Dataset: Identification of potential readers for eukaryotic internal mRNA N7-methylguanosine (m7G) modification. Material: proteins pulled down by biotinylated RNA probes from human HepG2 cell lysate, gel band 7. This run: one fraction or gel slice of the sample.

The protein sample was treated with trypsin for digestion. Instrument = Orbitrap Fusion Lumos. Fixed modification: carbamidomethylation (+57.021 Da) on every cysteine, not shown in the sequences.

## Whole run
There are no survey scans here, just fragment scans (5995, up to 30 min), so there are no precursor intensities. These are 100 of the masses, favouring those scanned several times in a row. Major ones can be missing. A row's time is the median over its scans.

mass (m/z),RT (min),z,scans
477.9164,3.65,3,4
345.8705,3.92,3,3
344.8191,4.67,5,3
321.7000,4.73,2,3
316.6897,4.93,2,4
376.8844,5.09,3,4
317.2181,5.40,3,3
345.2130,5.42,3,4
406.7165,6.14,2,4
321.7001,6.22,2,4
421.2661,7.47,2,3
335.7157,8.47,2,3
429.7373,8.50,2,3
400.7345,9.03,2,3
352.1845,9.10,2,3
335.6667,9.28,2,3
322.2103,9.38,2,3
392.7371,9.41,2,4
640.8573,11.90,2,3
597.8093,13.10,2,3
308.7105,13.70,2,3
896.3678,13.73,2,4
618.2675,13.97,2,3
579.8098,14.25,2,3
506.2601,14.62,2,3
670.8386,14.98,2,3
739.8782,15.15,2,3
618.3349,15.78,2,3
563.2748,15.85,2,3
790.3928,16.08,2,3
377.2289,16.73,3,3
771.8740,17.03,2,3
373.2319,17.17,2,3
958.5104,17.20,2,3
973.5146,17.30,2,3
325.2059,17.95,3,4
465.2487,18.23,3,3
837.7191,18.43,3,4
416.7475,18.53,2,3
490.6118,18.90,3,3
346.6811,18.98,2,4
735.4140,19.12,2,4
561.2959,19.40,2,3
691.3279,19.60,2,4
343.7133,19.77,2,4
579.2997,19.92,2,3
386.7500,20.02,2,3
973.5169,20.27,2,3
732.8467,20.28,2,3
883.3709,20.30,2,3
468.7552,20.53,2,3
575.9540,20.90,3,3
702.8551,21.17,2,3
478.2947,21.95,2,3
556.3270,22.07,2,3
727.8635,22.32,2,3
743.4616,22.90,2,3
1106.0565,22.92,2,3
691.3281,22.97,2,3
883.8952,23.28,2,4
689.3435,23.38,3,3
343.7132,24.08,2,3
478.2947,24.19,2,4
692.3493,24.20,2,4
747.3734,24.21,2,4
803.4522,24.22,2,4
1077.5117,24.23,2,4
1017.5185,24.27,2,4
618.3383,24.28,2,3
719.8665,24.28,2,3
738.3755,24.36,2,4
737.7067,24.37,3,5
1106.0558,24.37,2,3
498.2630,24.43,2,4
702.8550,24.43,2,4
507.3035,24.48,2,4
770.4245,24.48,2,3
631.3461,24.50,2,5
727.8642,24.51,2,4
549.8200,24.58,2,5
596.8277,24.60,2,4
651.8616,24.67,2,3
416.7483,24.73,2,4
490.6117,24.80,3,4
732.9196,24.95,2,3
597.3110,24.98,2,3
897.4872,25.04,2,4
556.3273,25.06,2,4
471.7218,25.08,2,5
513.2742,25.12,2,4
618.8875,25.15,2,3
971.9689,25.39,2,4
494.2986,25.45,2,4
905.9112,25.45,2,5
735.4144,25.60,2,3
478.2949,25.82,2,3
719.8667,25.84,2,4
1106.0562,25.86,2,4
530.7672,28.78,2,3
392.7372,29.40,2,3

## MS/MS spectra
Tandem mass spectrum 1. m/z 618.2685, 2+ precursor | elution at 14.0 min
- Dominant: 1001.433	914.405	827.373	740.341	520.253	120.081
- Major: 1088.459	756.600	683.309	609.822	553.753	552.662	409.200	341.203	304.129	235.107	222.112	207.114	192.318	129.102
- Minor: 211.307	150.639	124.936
Peptide: FSSSSGYGGGSSR, confident
Protein: Keratin, type I cytoskeletal 9 (KRT9, P35527) (or a close relative), a common contaminant
Peak identities: 120.081 is F immonium; 207.114 is a2+; 235.107 is b2+; 304.129 is b3-H2O+; 520.253 is y6+; 683.309 is y7+; 740.341 is y8+; 827.373 is y9+; 914.405 is y10+; 1001.433 is y11+; 1088.459 is y12+

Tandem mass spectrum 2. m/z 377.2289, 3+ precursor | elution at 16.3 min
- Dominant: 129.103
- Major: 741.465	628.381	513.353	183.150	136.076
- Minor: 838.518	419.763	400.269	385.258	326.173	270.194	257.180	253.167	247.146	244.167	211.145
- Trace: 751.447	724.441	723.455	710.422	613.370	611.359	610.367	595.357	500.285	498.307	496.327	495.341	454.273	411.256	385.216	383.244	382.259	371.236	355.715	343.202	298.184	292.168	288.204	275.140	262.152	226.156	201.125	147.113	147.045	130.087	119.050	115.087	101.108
Peptide: YKPLDLRPK, confident
Protein: Large ribosomal subunit protein uL29 (RPL35, P42766)
Peak identities: 101.108 is K immonium; 129.103 is y1-H2O+; 130.087 is y1-NH3+; 136.076 is Y immonium; 147.113 is y1+; 183.150 is internal-PL-CO; 211.145 is internal-PL; 226.156 is y2-H2O+; 244.167 is y2+; 257.180 is y4++; 270.194 is internal-LR; 275.140 is b2-NH3+; 292.168 is b2+; 326.173 is internal-PLD; 371.236 is y6++; 382.259 is y3-H2O+; 383.244 is y3-NH3+; 400.269 is y3+; 419.763 is y7++; 495.341 is y4-H2O+; 496.327 is y4-NH3+; 498.307 is internal-LDLR; 513.353 is y4+; 595.357 is internal-PLDLR; 610.367 is y5-H2O+; 611.359 is y5-NH3+; 628.381 is y5+; 723.455 is y6-H2O+; 724.441 is y6-NH3+; 741.465 is y6+; 838.518 is y7+

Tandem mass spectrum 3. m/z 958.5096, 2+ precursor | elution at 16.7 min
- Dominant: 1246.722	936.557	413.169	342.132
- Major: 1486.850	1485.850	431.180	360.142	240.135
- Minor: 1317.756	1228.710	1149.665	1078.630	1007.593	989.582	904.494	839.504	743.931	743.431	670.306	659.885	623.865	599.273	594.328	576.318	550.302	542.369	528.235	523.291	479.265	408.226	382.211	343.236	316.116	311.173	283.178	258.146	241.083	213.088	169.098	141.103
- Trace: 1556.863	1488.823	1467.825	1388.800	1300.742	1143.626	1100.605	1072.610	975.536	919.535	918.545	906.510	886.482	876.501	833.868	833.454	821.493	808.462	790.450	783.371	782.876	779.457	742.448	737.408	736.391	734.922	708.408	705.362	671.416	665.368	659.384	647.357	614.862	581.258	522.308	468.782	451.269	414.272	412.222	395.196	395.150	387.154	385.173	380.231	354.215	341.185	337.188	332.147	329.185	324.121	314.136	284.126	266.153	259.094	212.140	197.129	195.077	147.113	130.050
Peptide: [Acetyl]-SETAPAAPAAAPPAEKAPVK, confident
Protein: Histone H1.2 (H1-2, P16403)
Peak identities: 130.050 is b1+; 141.103 is internal-AP-CO; 147.113 is y1+; 169.098 is internal-AP; 197.129 is internal-PV; 240.135 is internal-APA; 241.083 is b2-H2O+; 258.146 is internal-EK; 259.094 is b2+; 266.153 is internal-APP; 311.173 is internal-APAA; 329.185 is internal-AEK; 332.147 is a3+; 337.188 is internal-PAAP; 341.185 is internal-TAPA; 342.132 is b3-H2O+; 343.236 is y3+; 360.142 is b3+; 395.196 is internal-PPAE; 408.226 is internal-PAAPA; 413.169 is b4-H2O+; 414.272 is y4+; 431.180 is b4+; 479.265 is internal-PAAPAA; 523.291 is internal-PPAEK; 528.235 is b5+; 542.369 is y5+; 581.258 is b6-H2O+; 594.328 is internal-PPAEKA; 599.273 is b6+; 614.862 is y13-H2O++; 623.865 is y13++; 659.384 is y14++; 659.885 is y14++ isotope; 670.306 is b7+; 671.416 is y6+; 734.922 is y16-NH3++; 742.448 is y7+; 743.431 is y16++; 743.931 is y16++ isotope; 821.493 is y8-H2O+; 839.504 is y8+; 918.545 is y9-H2O+; 919.535 is y9-NH3+; 936.557 is y9+; 989.582 is y10-H2O+; 1007.593 is y10+; 1078.630 is y11+; 1149.665 is y12+; 1228.710 is y13-H2O+; 1246.722 is y13+; 1300.742 is y14-NH3+; 1317.756 is y14+; 1388.800 is y15+; 1467.825 is y16-H2O+; 1485.850 is y16+; 1486.850 is y16+ isotope

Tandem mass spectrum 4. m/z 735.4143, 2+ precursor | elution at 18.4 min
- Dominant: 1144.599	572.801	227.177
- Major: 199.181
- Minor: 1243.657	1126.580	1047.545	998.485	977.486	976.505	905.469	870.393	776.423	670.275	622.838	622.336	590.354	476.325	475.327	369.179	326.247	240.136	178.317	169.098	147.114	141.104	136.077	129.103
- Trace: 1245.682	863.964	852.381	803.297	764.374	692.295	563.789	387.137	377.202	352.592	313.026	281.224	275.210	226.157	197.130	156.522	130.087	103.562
Peptide: LLVPAAEGEDSLKK, confident
Protein: KH domain-containing RNA-binding protein QKI (QKI, Q96PU8)
Peak identities: 129.103 is y1-H2O+; 130.087 is y1-NH3+; 141.104 is internal-PA-CO; 147.114 is y1+; 169.098 is internal-PA; 197.130 is internal-VP; 199.181 is a2+; 227.177 is b2+; 240.136 is internal-PAA; 275.210 is y2+; 326.247 is b3+; 369.179 is internal-PAAE; 475.327 is y4+; 476.325 is b5-H2O+; 563.789 is y11-H2O++; 572.801 is y11++; 590.354 is y5+; 622.336 is y12++; 622.838 is y12++ isotope; 776.423 is y7+; 905.469 is y8+; 976.505 is y9+; 1047.545 is y10+; 1126.580 is y11-H2O+; 1144.599 is y11+; 1243.657 is y12+

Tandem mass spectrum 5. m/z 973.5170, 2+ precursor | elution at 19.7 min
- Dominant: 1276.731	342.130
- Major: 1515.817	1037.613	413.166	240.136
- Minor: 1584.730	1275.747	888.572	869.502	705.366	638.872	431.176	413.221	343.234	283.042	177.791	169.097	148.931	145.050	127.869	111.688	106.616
Peptide: [Acetyl]-SETAPAAPAAPAPAEKTPVK, fairly confident
Protein: Histone H1.4 (H1-4, P10412)
Peak identities: 169.097 is internal-AP; 240.136 is internal-APA; 342.130 is b3-H2O+; 343.234 is y3+; 413.166 is b4-H2O+; 431.176 is b4+; 638.872 is y13++; 869.502 is y8+; 1037.613 is y10+; 1276.731 is y13+

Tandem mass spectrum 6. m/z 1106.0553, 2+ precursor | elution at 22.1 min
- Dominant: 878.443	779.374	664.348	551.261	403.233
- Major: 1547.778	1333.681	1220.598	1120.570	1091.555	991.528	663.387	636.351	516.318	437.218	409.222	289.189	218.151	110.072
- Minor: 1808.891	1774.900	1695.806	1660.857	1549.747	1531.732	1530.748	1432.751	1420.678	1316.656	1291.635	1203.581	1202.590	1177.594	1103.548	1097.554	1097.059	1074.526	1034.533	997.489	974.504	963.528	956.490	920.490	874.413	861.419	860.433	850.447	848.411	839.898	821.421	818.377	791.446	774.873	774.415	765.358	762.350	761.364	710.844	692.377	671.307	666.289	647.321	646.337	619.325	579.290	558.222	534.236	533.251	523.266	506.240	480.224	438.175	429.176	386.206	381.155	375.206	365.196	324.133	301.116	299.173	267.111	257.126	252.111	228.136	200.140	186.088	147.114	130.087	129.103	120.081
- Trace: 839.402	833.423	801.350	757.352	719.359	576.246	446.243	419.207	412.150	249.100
Peptide: LGEHNIDVLEGNEQFINAAK, confident
Protein: Trypsin (P00761, Sus scrofa), a common contaminant
Peak identities: 110.072 is H immonium; 120.081 is F immonium; 129.103 is y1-H2O+; 130.087 is y1-NH3+; 147.114 is y1+; 186.088 is internal-NA; 200.140 is y2-H2O+; 218.151 is y2+; 228.136 is internal-NI; 249.100 is internal-EH-H2O; 252.111 is internal-HN; 257.126 is internal-NAA; 267.111 is internal-EH; 289.189 is y3+; 299.173 is internal-INA; 301.116 is internal-EGN; 324.133 is internal-GEH; 365.196 is internal-HNI; 375.206 is internal-FIN; 381.155 is internal-EHN; 386.206 is y4-NH3+; 403.233 is y4+; 409.222 is a4+; 419.207 is b4-H2O+; 429.176 is internal-GNEQ; 437.218 is b4+; 438.175 is internal-GEHN; 446.243 is internal-FINA; 480.224 is internal-HNID; 516.318 is y5+; 523.266 is a5+; 533.251 is b5-H2O+; 534.236 is b5-NH3+; 551.261 is b5+; 636.351 is a6+; 646.337 is b6-H2O+; 647.321 is b6-NH3+; 663.387 is y6+; 664.348 is b6+; 710.844 is b13++; 761.364 is b7-H2O+; 762.350 is b7-NH3+; 774.415 is y7-NH3+; 774.873 is b14++; 779.374 is b7+; 791.446 is y7+; 839.402 is b15-H2O++; 839.898 is b15-NH3++; 848.411 is b15++; 850.447 is a8+; 860.433 is b8-H2O+; 861.419 is b8-NH3+; 878.443 is b8+; 920.490 is y8+; 956.490 is y17++; 963.528 is a9+; 974.504 is b9-NH3+; 991.528 is b9+; 997.489 is b18++; 1034.533 is y9+; 1074.526 is y10-NH3+; 1091.555 is y10+; 1097.059 is prec-H2O++; 1097.554 is prec-NH3++; 1103.548 is b10-NH3+; 1120.570 is b10+; 1177.594 is b11+; 1202.590 is y11-H2O+; 1203.581 is y11-NH3+; 1220.598 is y11+; 1291.635 is b12+; 1316.656 is y12-NH3+; 1333.681 is y12+; 1420.678 is b13+; 1432.751 is y13+; 1547.778 is y14+; 1660.857 is y15+; 1695.806 is b15+; 1774.900 is y16+; 1808.891 is b16+

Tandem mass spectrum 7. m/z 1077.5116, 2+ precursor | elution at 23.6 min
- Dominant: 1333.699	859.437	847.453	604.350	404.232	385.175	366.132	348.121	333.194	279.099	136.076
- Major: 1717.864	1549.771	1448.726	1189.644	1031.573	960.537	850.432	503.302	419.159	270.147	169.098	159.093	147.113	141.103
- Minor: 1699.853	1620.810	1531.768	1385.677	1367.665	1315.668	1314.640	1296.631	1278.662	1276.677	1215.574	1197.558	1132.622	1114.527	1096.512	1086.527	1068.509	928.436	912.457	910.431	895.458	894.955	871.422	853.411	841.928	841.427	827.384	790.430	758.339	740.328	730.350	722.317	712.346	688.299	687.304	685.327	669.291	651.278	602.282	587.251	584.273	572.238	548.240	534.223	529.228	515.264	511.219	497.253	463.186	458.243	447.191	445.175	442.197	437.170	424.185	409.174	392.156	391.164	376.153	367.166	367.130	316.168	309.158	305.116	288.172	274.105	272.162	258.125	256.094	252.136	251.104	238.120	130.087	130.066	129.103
Peptide: YDSAPATDGSGTALGWTVAWK, confident
Protein: Streptavidin (P22629, Streptomyces avidinii), a common contaminant
Peak identities: 129.103 is y1-H2O+; 130.087 is y1-NH3+; 136.076 is Y immonium; 141.103 is internal-AP-CO; 147.113 is y1+; 159.093 is W immonium; 169.098 is internal-AP; 251.104 is a2+; 252.136 is internal-PAT-H2O; 256.094 is internal-DSA-H2O; 258.125 is internal-AW; 270.147 is internal-PAT; 272.162 is internal-TVA; 274.105 is internal-DSA; 279.099 is b2+; 316.168 is y2-NH3+; 333.194 is y2+; 348.121 is b3-H2O+; 366.132 is b3+; 385.175 is internal-PATD; 404.232 is y3+; 409.174 is a4+; 419.159 is b4-H2O+; 437.170 is b4+; 442.197 is internal-PATDG; 458.243 is internal-LGWT; 503.302 is y4+; 529.228 is internal-PATDGS; 534.223 is b5+; 587.251 is b6-H2O+; 604.350 is y5+; 688.299 is b7-H2O+; 790.430 is y6+; 847.453 is y7+; 850.432 is y17-H2O++; 859.437 is y17++; 894.955 is y18++; 895.458 is y18++ isotope; 960.537 is y8+; 1031.573 is y9+; 1068.509 is prec-H2O++; 1132.622 is y10+; 1189.644 is y11+; 1276.677 is y12+; 1333.699 is y13+; 1448.726 is y14+; 1531.768 is y15-H2O+; 1549.771 is y15+; 1620.810 is y16+; 1699.853 is y17-H2O+; 1717.864 is y17+

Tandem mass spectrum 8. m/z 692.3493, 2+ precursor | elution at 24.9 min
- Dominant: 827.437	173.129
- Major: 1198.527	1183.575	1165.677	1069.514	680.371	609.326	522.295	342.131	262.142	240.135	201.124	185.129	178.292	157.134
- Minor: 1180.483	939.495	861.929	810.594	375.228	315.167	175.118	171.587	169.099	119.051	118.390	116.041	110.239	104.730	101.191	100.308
Peptide: SLNNQFASFIDK, confident
Protein: Keratin, type II cytoskeletal 1 (KRT1, P04264) (or a close relative), a common contaminant
Peak identities: 173.129 is a2+; 201.124 is b2+; 262.142 is y2+; 315.167 is b3+; 375.228 is y3+; 522.295 is y4+; 609.326 is y5+; 680.371 is y6+; 827.437 is y7+; 1069.514 is y9+; 1183.575 is y10+

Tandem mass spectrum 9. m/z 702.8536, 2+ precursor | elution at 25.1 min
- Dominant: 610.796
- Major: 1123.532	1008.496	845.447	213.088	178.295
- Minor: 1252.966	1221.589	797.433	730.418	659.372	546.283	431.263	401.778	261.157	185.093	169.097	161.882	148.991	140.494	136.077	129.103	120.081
Peptide: LAPDYDALDVANK, confident
Protein: Large ribosomal subunit protein uL23 (RPL23A, P62750)
Peak identities: 129.103 is y1-H2O+; 136.077 is Y immonium; 169.097 is internal-AP; 185.093 is internal-PD-CO; 213.088 is internal-PD; 261.157 is y2+; 431.263 is y4+; 546.283 is y5+; 610.796 is y11++; 659.372 is y6+; 730.418 is y7+; 845.447 is y8+; 1008.496 is y9+; 1123.532 is y10+

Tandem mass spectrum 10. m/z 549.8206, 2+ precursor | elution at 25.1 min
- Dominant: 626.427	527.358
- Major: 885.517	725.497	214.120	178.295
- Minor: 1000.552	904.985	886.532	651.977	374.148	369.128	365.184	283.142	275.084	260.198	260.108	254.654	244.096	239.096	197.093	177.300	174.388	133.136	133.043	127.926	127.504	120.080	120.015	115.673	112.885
Peptide: VNCVVPGIIK, confident
Protein: Dehydrogenase/reductase SDR family member 2, mitochondrial (DHRS2, Q13268)
Peak identities: 133.043 is C(cam) immonium; 197.093 is b2-NH3+; 214.120 is b2+; 260.108 is internal-CV; 260.198 is y2+; 275.084 is internal-NC; 374.148 is b3+; 527.358 is y5+; 626.427 is y6+; 725.497 is y7+

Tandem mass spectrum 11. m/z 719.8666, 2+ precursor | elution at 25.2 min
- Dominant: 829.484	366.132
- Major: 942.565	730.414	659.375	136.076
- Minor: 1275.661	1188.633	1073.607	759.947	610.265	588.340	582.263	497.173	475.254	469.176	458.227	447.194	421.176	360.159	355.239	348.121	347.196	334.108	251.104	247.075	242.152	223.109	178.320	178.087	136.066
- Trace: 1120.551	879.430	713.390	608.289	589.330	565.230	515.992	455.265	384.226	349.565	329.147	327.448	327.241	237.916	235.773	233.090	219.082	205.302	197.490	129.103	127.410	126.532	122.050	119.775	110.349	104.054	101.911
Peptide: YSDMIVAAIQAEK, confident
Protein: Histone H1.0 (H1-0, P07305)
Peak identities: 104.054 is M immonium; 129.103 is y1-H2O+; 136.076 is Y immonium; 219.082 is internal-DM-CO; 223.109 is a2+; 233.090 is b2-H2O+; 242.152 is internal-IQ; 247.075 is internal-DM; 251.104 is b2+; 329.147 is internal-QAE; 334.108 is internal-SDM; 347.196 is y3+; 348.121 is b3-H2O+; 360.159 is internal-DMI; 366.132 is b3+; 384.226 is internal-AAIQ; 447.194 is internal-SDMI; 458.227 is y4-NH3+; 469.176 is a4+; 475.254 is y4+; 497.173 is b4+; 582.263 is a5+; 588.340 is y5+; 610.265 is b5+; 659.375 is y6+; 713.390 is y7-NH3+; 730.414 is y7+; 829.484 is y8+; 942.565 is y9+; 1073.607 is y10+; 1188.633 is y11+; 1275.661 is y12+

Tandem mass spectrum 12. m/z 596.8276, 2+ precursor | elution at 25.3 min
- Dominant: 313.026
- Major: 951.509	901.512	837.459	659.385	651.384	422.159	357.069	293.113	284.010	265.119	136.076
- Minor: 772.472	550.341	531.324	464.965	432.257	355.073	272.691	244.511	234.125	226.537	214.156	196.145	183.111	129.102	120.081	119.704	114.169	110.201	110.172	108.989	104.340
Peptide: QINWTVLYR, confident
Protein: Large ribosomal subunit protein eL24 (RPL24, P83731)
Peak identities: 136.076 is Y immonium; 214.156 is a2+; 550.341 is y4+; 651.384 is y5+; 837.459 is y6+; 951.509 is y7+
Looks chimeric with: YEELQVTVGR, charge 2, m/z 597.31; its peaks: 293.113 is b2+; 422.159 is b3+; 432.257 is y4+; 531.324 is y5+; 659.385 is y6+; 772.472 is y7+; 901.512 is y8+

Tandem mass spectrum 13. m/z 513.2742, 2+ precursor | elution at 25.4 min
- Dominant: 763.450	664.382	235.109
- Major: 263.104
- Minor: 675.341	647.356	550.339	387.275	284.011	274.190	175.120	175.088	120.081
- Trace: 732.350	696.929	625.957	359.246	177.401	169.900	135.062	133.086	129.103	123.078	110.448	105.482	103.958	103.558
Peptide: DFVNYLVR, confident
Protein: ATP-dependent RNA helicase A (DHX9, Q08211)
Peak identities: 120.081 is F immonium; 175.120 is y1+; 235.109 is a2+; 263.104 is b2+; 274.190 is y2+; 387.275 is y3+; 550.339 is y4+; 647.356 is y5-NH3+; 664.382 is y5+; 763.450 is y6+

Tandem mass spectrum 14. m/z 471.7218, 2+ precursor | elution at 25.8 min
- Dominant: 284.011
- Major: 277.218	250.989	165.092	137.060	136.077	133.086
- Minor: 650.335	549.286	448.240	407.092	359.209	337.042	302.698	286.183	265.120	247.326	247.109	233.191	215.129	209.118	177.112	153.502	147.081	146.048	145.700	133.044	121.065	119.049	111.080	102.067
Peptide: EYTTICR, confident
Protein: Interferon-inducible double-stranded RNA-dependent protein kinase activator A (PRKRA, O75569)
Peak identities: 133.044 is C(cam) immonium; 136.077 is Y immonium; 265.120 is a2+; 448.240 is y3+; 549.286 is y4+; 650.335 is y5+

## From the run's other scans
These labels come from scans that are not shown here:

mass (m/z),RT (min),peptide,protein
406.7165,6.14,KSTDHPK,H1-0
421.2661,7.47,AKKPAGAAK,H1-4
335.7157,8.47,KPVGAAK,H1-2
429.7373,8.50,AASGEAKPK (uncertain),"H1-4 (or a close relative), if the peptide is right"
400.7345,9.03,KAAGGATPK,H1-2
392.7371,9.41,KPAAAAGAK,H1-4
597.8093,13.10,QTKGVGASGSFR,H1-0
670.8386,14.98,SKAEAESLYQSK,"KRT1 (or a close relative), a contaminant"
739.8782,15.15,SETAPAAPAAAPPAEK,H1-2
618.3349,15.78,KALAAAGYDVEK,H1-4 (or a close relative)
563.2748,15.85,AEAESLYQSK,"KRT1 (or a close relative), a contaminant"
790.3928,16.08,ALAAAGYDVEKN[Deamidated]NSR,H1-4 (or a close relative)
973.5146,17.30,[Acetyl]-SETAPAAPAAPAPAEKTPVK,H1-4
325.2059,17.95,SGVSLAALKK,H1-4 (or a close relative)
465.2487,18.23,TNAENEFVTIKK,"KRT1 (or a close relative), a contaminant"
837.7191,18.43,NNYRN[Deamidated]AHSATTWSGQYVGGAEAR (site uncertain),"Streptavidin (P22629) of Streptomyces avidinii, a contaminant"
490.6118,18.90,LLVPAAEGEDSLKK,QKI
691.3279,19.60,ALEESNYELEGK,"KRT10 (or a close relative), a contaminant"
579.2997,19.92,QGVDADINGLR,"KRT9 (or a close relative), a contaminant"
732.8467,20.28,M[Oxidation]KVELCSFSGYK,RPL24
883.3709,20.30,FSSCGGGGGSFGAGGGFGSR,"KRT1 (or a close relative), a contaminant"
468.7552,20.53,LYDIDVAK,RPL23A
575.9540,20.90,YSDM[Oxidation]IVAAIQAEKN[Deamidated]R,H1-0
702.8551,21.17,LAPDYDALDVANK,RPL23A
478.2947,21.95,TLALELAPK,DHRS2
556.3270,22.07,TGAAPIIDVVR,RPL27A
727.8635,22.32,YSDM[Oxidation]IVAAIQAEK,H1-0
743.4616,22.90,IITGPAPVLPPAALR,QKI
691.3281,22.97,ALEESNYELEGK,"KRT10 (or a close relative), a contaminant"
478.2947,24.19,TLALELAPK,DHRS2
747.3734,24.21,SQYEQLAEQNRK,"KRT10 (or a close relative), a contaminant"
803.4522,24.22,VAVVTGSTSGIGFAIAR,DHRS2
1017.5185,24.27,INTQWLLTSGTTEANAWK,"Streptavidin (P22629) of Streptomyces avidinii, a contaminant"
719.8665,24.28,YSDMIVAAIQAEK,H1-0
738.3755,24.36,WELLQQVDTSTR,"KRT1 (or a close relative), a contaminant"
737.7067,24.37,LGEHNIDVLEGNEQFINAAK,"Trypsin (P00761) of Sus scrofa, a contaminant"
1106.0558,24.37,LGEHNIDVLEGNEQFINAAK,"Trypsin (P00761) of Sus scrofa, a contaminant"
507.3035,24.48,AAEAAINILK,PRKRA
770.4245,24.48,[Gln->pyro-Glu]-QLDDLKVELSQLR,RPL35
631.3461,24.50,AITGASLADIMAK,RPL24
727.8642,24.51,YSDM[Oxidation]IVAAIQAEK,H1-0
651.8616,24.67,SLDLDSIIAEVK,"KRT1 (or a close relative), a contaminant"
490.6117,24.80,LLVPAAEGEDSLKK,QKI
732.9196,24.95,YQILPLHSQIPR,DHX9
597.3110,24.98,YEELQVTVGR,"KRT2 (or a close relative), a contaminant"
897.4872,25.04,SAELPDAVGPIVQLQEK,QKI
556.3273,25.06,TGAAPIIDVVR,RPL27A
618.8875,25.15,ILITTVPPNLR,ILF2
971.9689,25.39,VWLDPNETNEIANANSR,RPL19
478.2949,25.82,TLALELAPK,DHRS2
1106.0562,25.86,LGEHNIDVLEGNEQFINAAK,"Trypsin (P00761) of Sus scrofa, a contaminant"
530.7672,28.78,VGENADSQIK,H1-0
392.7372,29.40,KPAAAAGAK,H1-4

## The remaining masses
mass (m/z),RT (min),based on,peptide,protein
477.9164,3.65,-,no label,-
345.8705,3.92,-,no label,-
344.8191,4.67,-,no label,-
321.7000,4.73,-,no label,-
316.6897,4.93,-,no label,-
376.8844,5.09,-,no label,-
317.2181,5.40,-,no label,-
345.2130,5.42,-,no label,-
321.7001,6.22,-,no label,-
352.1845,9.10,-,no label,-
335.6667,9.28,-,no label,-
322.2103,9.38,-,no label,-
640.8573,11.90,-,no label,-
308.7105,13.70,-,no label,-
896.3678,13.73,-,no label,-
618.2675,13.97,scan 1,FSSSSGYGGGSSR,"KRT9 (or a close relative), a contaminant"
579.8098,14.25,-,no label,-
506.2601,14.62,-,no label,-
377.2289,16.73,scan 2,YKPLDLRPK,RPL35
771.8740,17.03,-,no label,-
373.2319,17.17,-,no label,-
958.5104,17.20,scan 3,[Acetyl]-SETAPAAPAAAPPAEKAPVK,H1-2
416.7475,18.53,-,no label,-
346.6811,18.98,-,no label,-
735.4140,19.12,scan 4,LLVPAAEGEDSLKK,QKI
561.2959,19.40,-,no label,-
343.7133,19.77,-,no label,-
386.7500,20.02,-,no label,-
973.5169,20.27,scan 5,[Acetyl]-SETAPAAPAAPAPAEKTPVK,H1-4
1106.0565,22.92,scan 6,LGEHNIDVLEGNEQFINAAK,"Trypsin (P00761) of Sus scrofa, a contaminant"
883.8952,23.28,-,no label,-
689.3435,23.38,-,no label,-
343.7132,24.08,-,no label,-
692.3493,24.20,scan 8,SLNNQFASFIDK,"KRT1 (or a close relative), a contaminant"
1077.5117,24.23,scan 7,YDSAPATDGSGTALGWTVAWK,"Streptavidin (P22629) of Streptomyces avidinii, a contaminant"
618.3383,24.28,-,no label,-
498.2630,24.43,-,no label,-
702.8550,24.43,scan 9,LAPDYDALDVANK,RPL23A
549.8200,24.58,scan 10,VNCVVPGIIK,DHRS2
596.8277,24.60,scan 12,QINWTVLYR,RPL24
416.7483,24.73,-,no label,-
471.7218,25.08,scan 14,EYTTICR,PRKRA
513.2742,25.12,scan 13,DFVNYLVR,DHX9
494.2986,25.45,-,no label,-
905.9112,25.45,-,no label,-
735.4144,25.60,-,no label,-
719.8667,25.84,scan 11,YSDMIVAAIQAEK,H1-0

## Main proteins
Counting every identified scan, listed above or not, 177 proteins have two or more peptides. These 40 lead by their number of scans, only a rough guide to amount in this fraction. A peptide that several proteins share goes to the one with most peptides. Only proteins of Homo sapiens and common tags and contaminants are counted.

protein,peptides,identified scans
"Histone H1.4 (H1-4, P10412)",33,237
"Keratin, type II cytoskeletal 1 (KRT1, P04264), a common contaminant",50,167
"Histone H1.0 (H1-0, P07305)",26,139
"Streptavidin (P22629, Streptomyces avidinii), a common contaminant",21,126
"Keratin, type I cytoskeletal 10 (KRT10, P13645), a common contaminant",38,108
"KH domain-containing RNA-binding protein QKI (QKI, Q96PU8)",28,94
"Trypsin (P00761, Sus scrofa), a common contaminant",12,85
"Dehydrogenase/reductase SDR family member 2, mitochondrial (DHRS2, Q13268)",25,82
"Keratin, type II cytoskeletal 2 epidermal (KRT2, P35908), a common contaminant",40,76
"ATP-dependent RNA helicase A (DHX9, Q08211)",36,68
"Interferon-inducible double-stranded RNA-dependent protein kinase activator A (PRKRA, O75569)",28,65
"Large ribosomal subunit protein eL19 (RPL19, P84098)",23,63
"Keratin, type I cytoskeletal 9 (KRT9, P35527), a common contaminant",22,52
"Histone H1.5 (H1-5, P16401)",15,43
"Large ribosomal subunit protein uL24 (RPL26, P61254)",19,42
"Large ribosomal subunit protein uL23 (RPL23A, P62750)",17,42
"Keratin, type I cytoskeletal 14 (KRT14, P02533), a common contaminant",27,39
"Keratin, type II cytoskeletal 5 (KRT5, P13647), a common contaminant",28,38
"Cell growth-regulating nucleolar protein (LYAR, Q9NX58)",24,38
"Desmoplakin (DSP, P15924)",34,37
"Large ribosomal subunit protein eL24 (RPL24, P83731)",16,36
"Histone H1.2 (H1-2, P16403)",10,32
"Large ribosomal subunit protein uL29 (RPL35, P42766)",11,31
"DNA topoisomerase 1 (TOP1, P11387)",21,29
"Cleavage and polyadenylation specificity factor subunit 4 (CPSF4, O95639)",15,28
"Large ribosomal subunit protein eL8 (RPL7A, P62424)",19,27
"Zinc finger protein 346 (ZNF346, Q9UL40)",12,26
"Zinc finger CCHC domain-containing protein 17 (ZCCHC17, Q9NP64)",13,24
"Large ribosomal subunit protein uL16 (RPL10, P27635)",12,24
"Junction plakoglobin (JUP, P14923)",18,23
"Large ribosomal subunit protein eL13 (RPL13, P26373)",14,21
"Small ribosomal subunit protein eS6 (RPS6, P62753)",13,21
"Large ribosomal subunit protein uL22 (RPL17, P18621)",12,21
"Small ribosomal subunit protein eS4, X isoform (RPS4X, P62701)",14,20
"Large ribosomal subunit protein eL27 (RPL27, P61353)",9,20
"Hornerin (HRNR, Q86YZ3), a common contaminant",9,20
"Small ribosomal subunit protein eS8 (RPS8, P62241)",14,18
"Interleukin enhancer-binding factor 2 (ILF2, Q12905)",11,18
"Small ribosomal subunit protein uS17 (RPS11, P62280)",10,17
"Keratin, type II cytoskeletal 6B (KRT6B, P04259), a common contaminant",14,16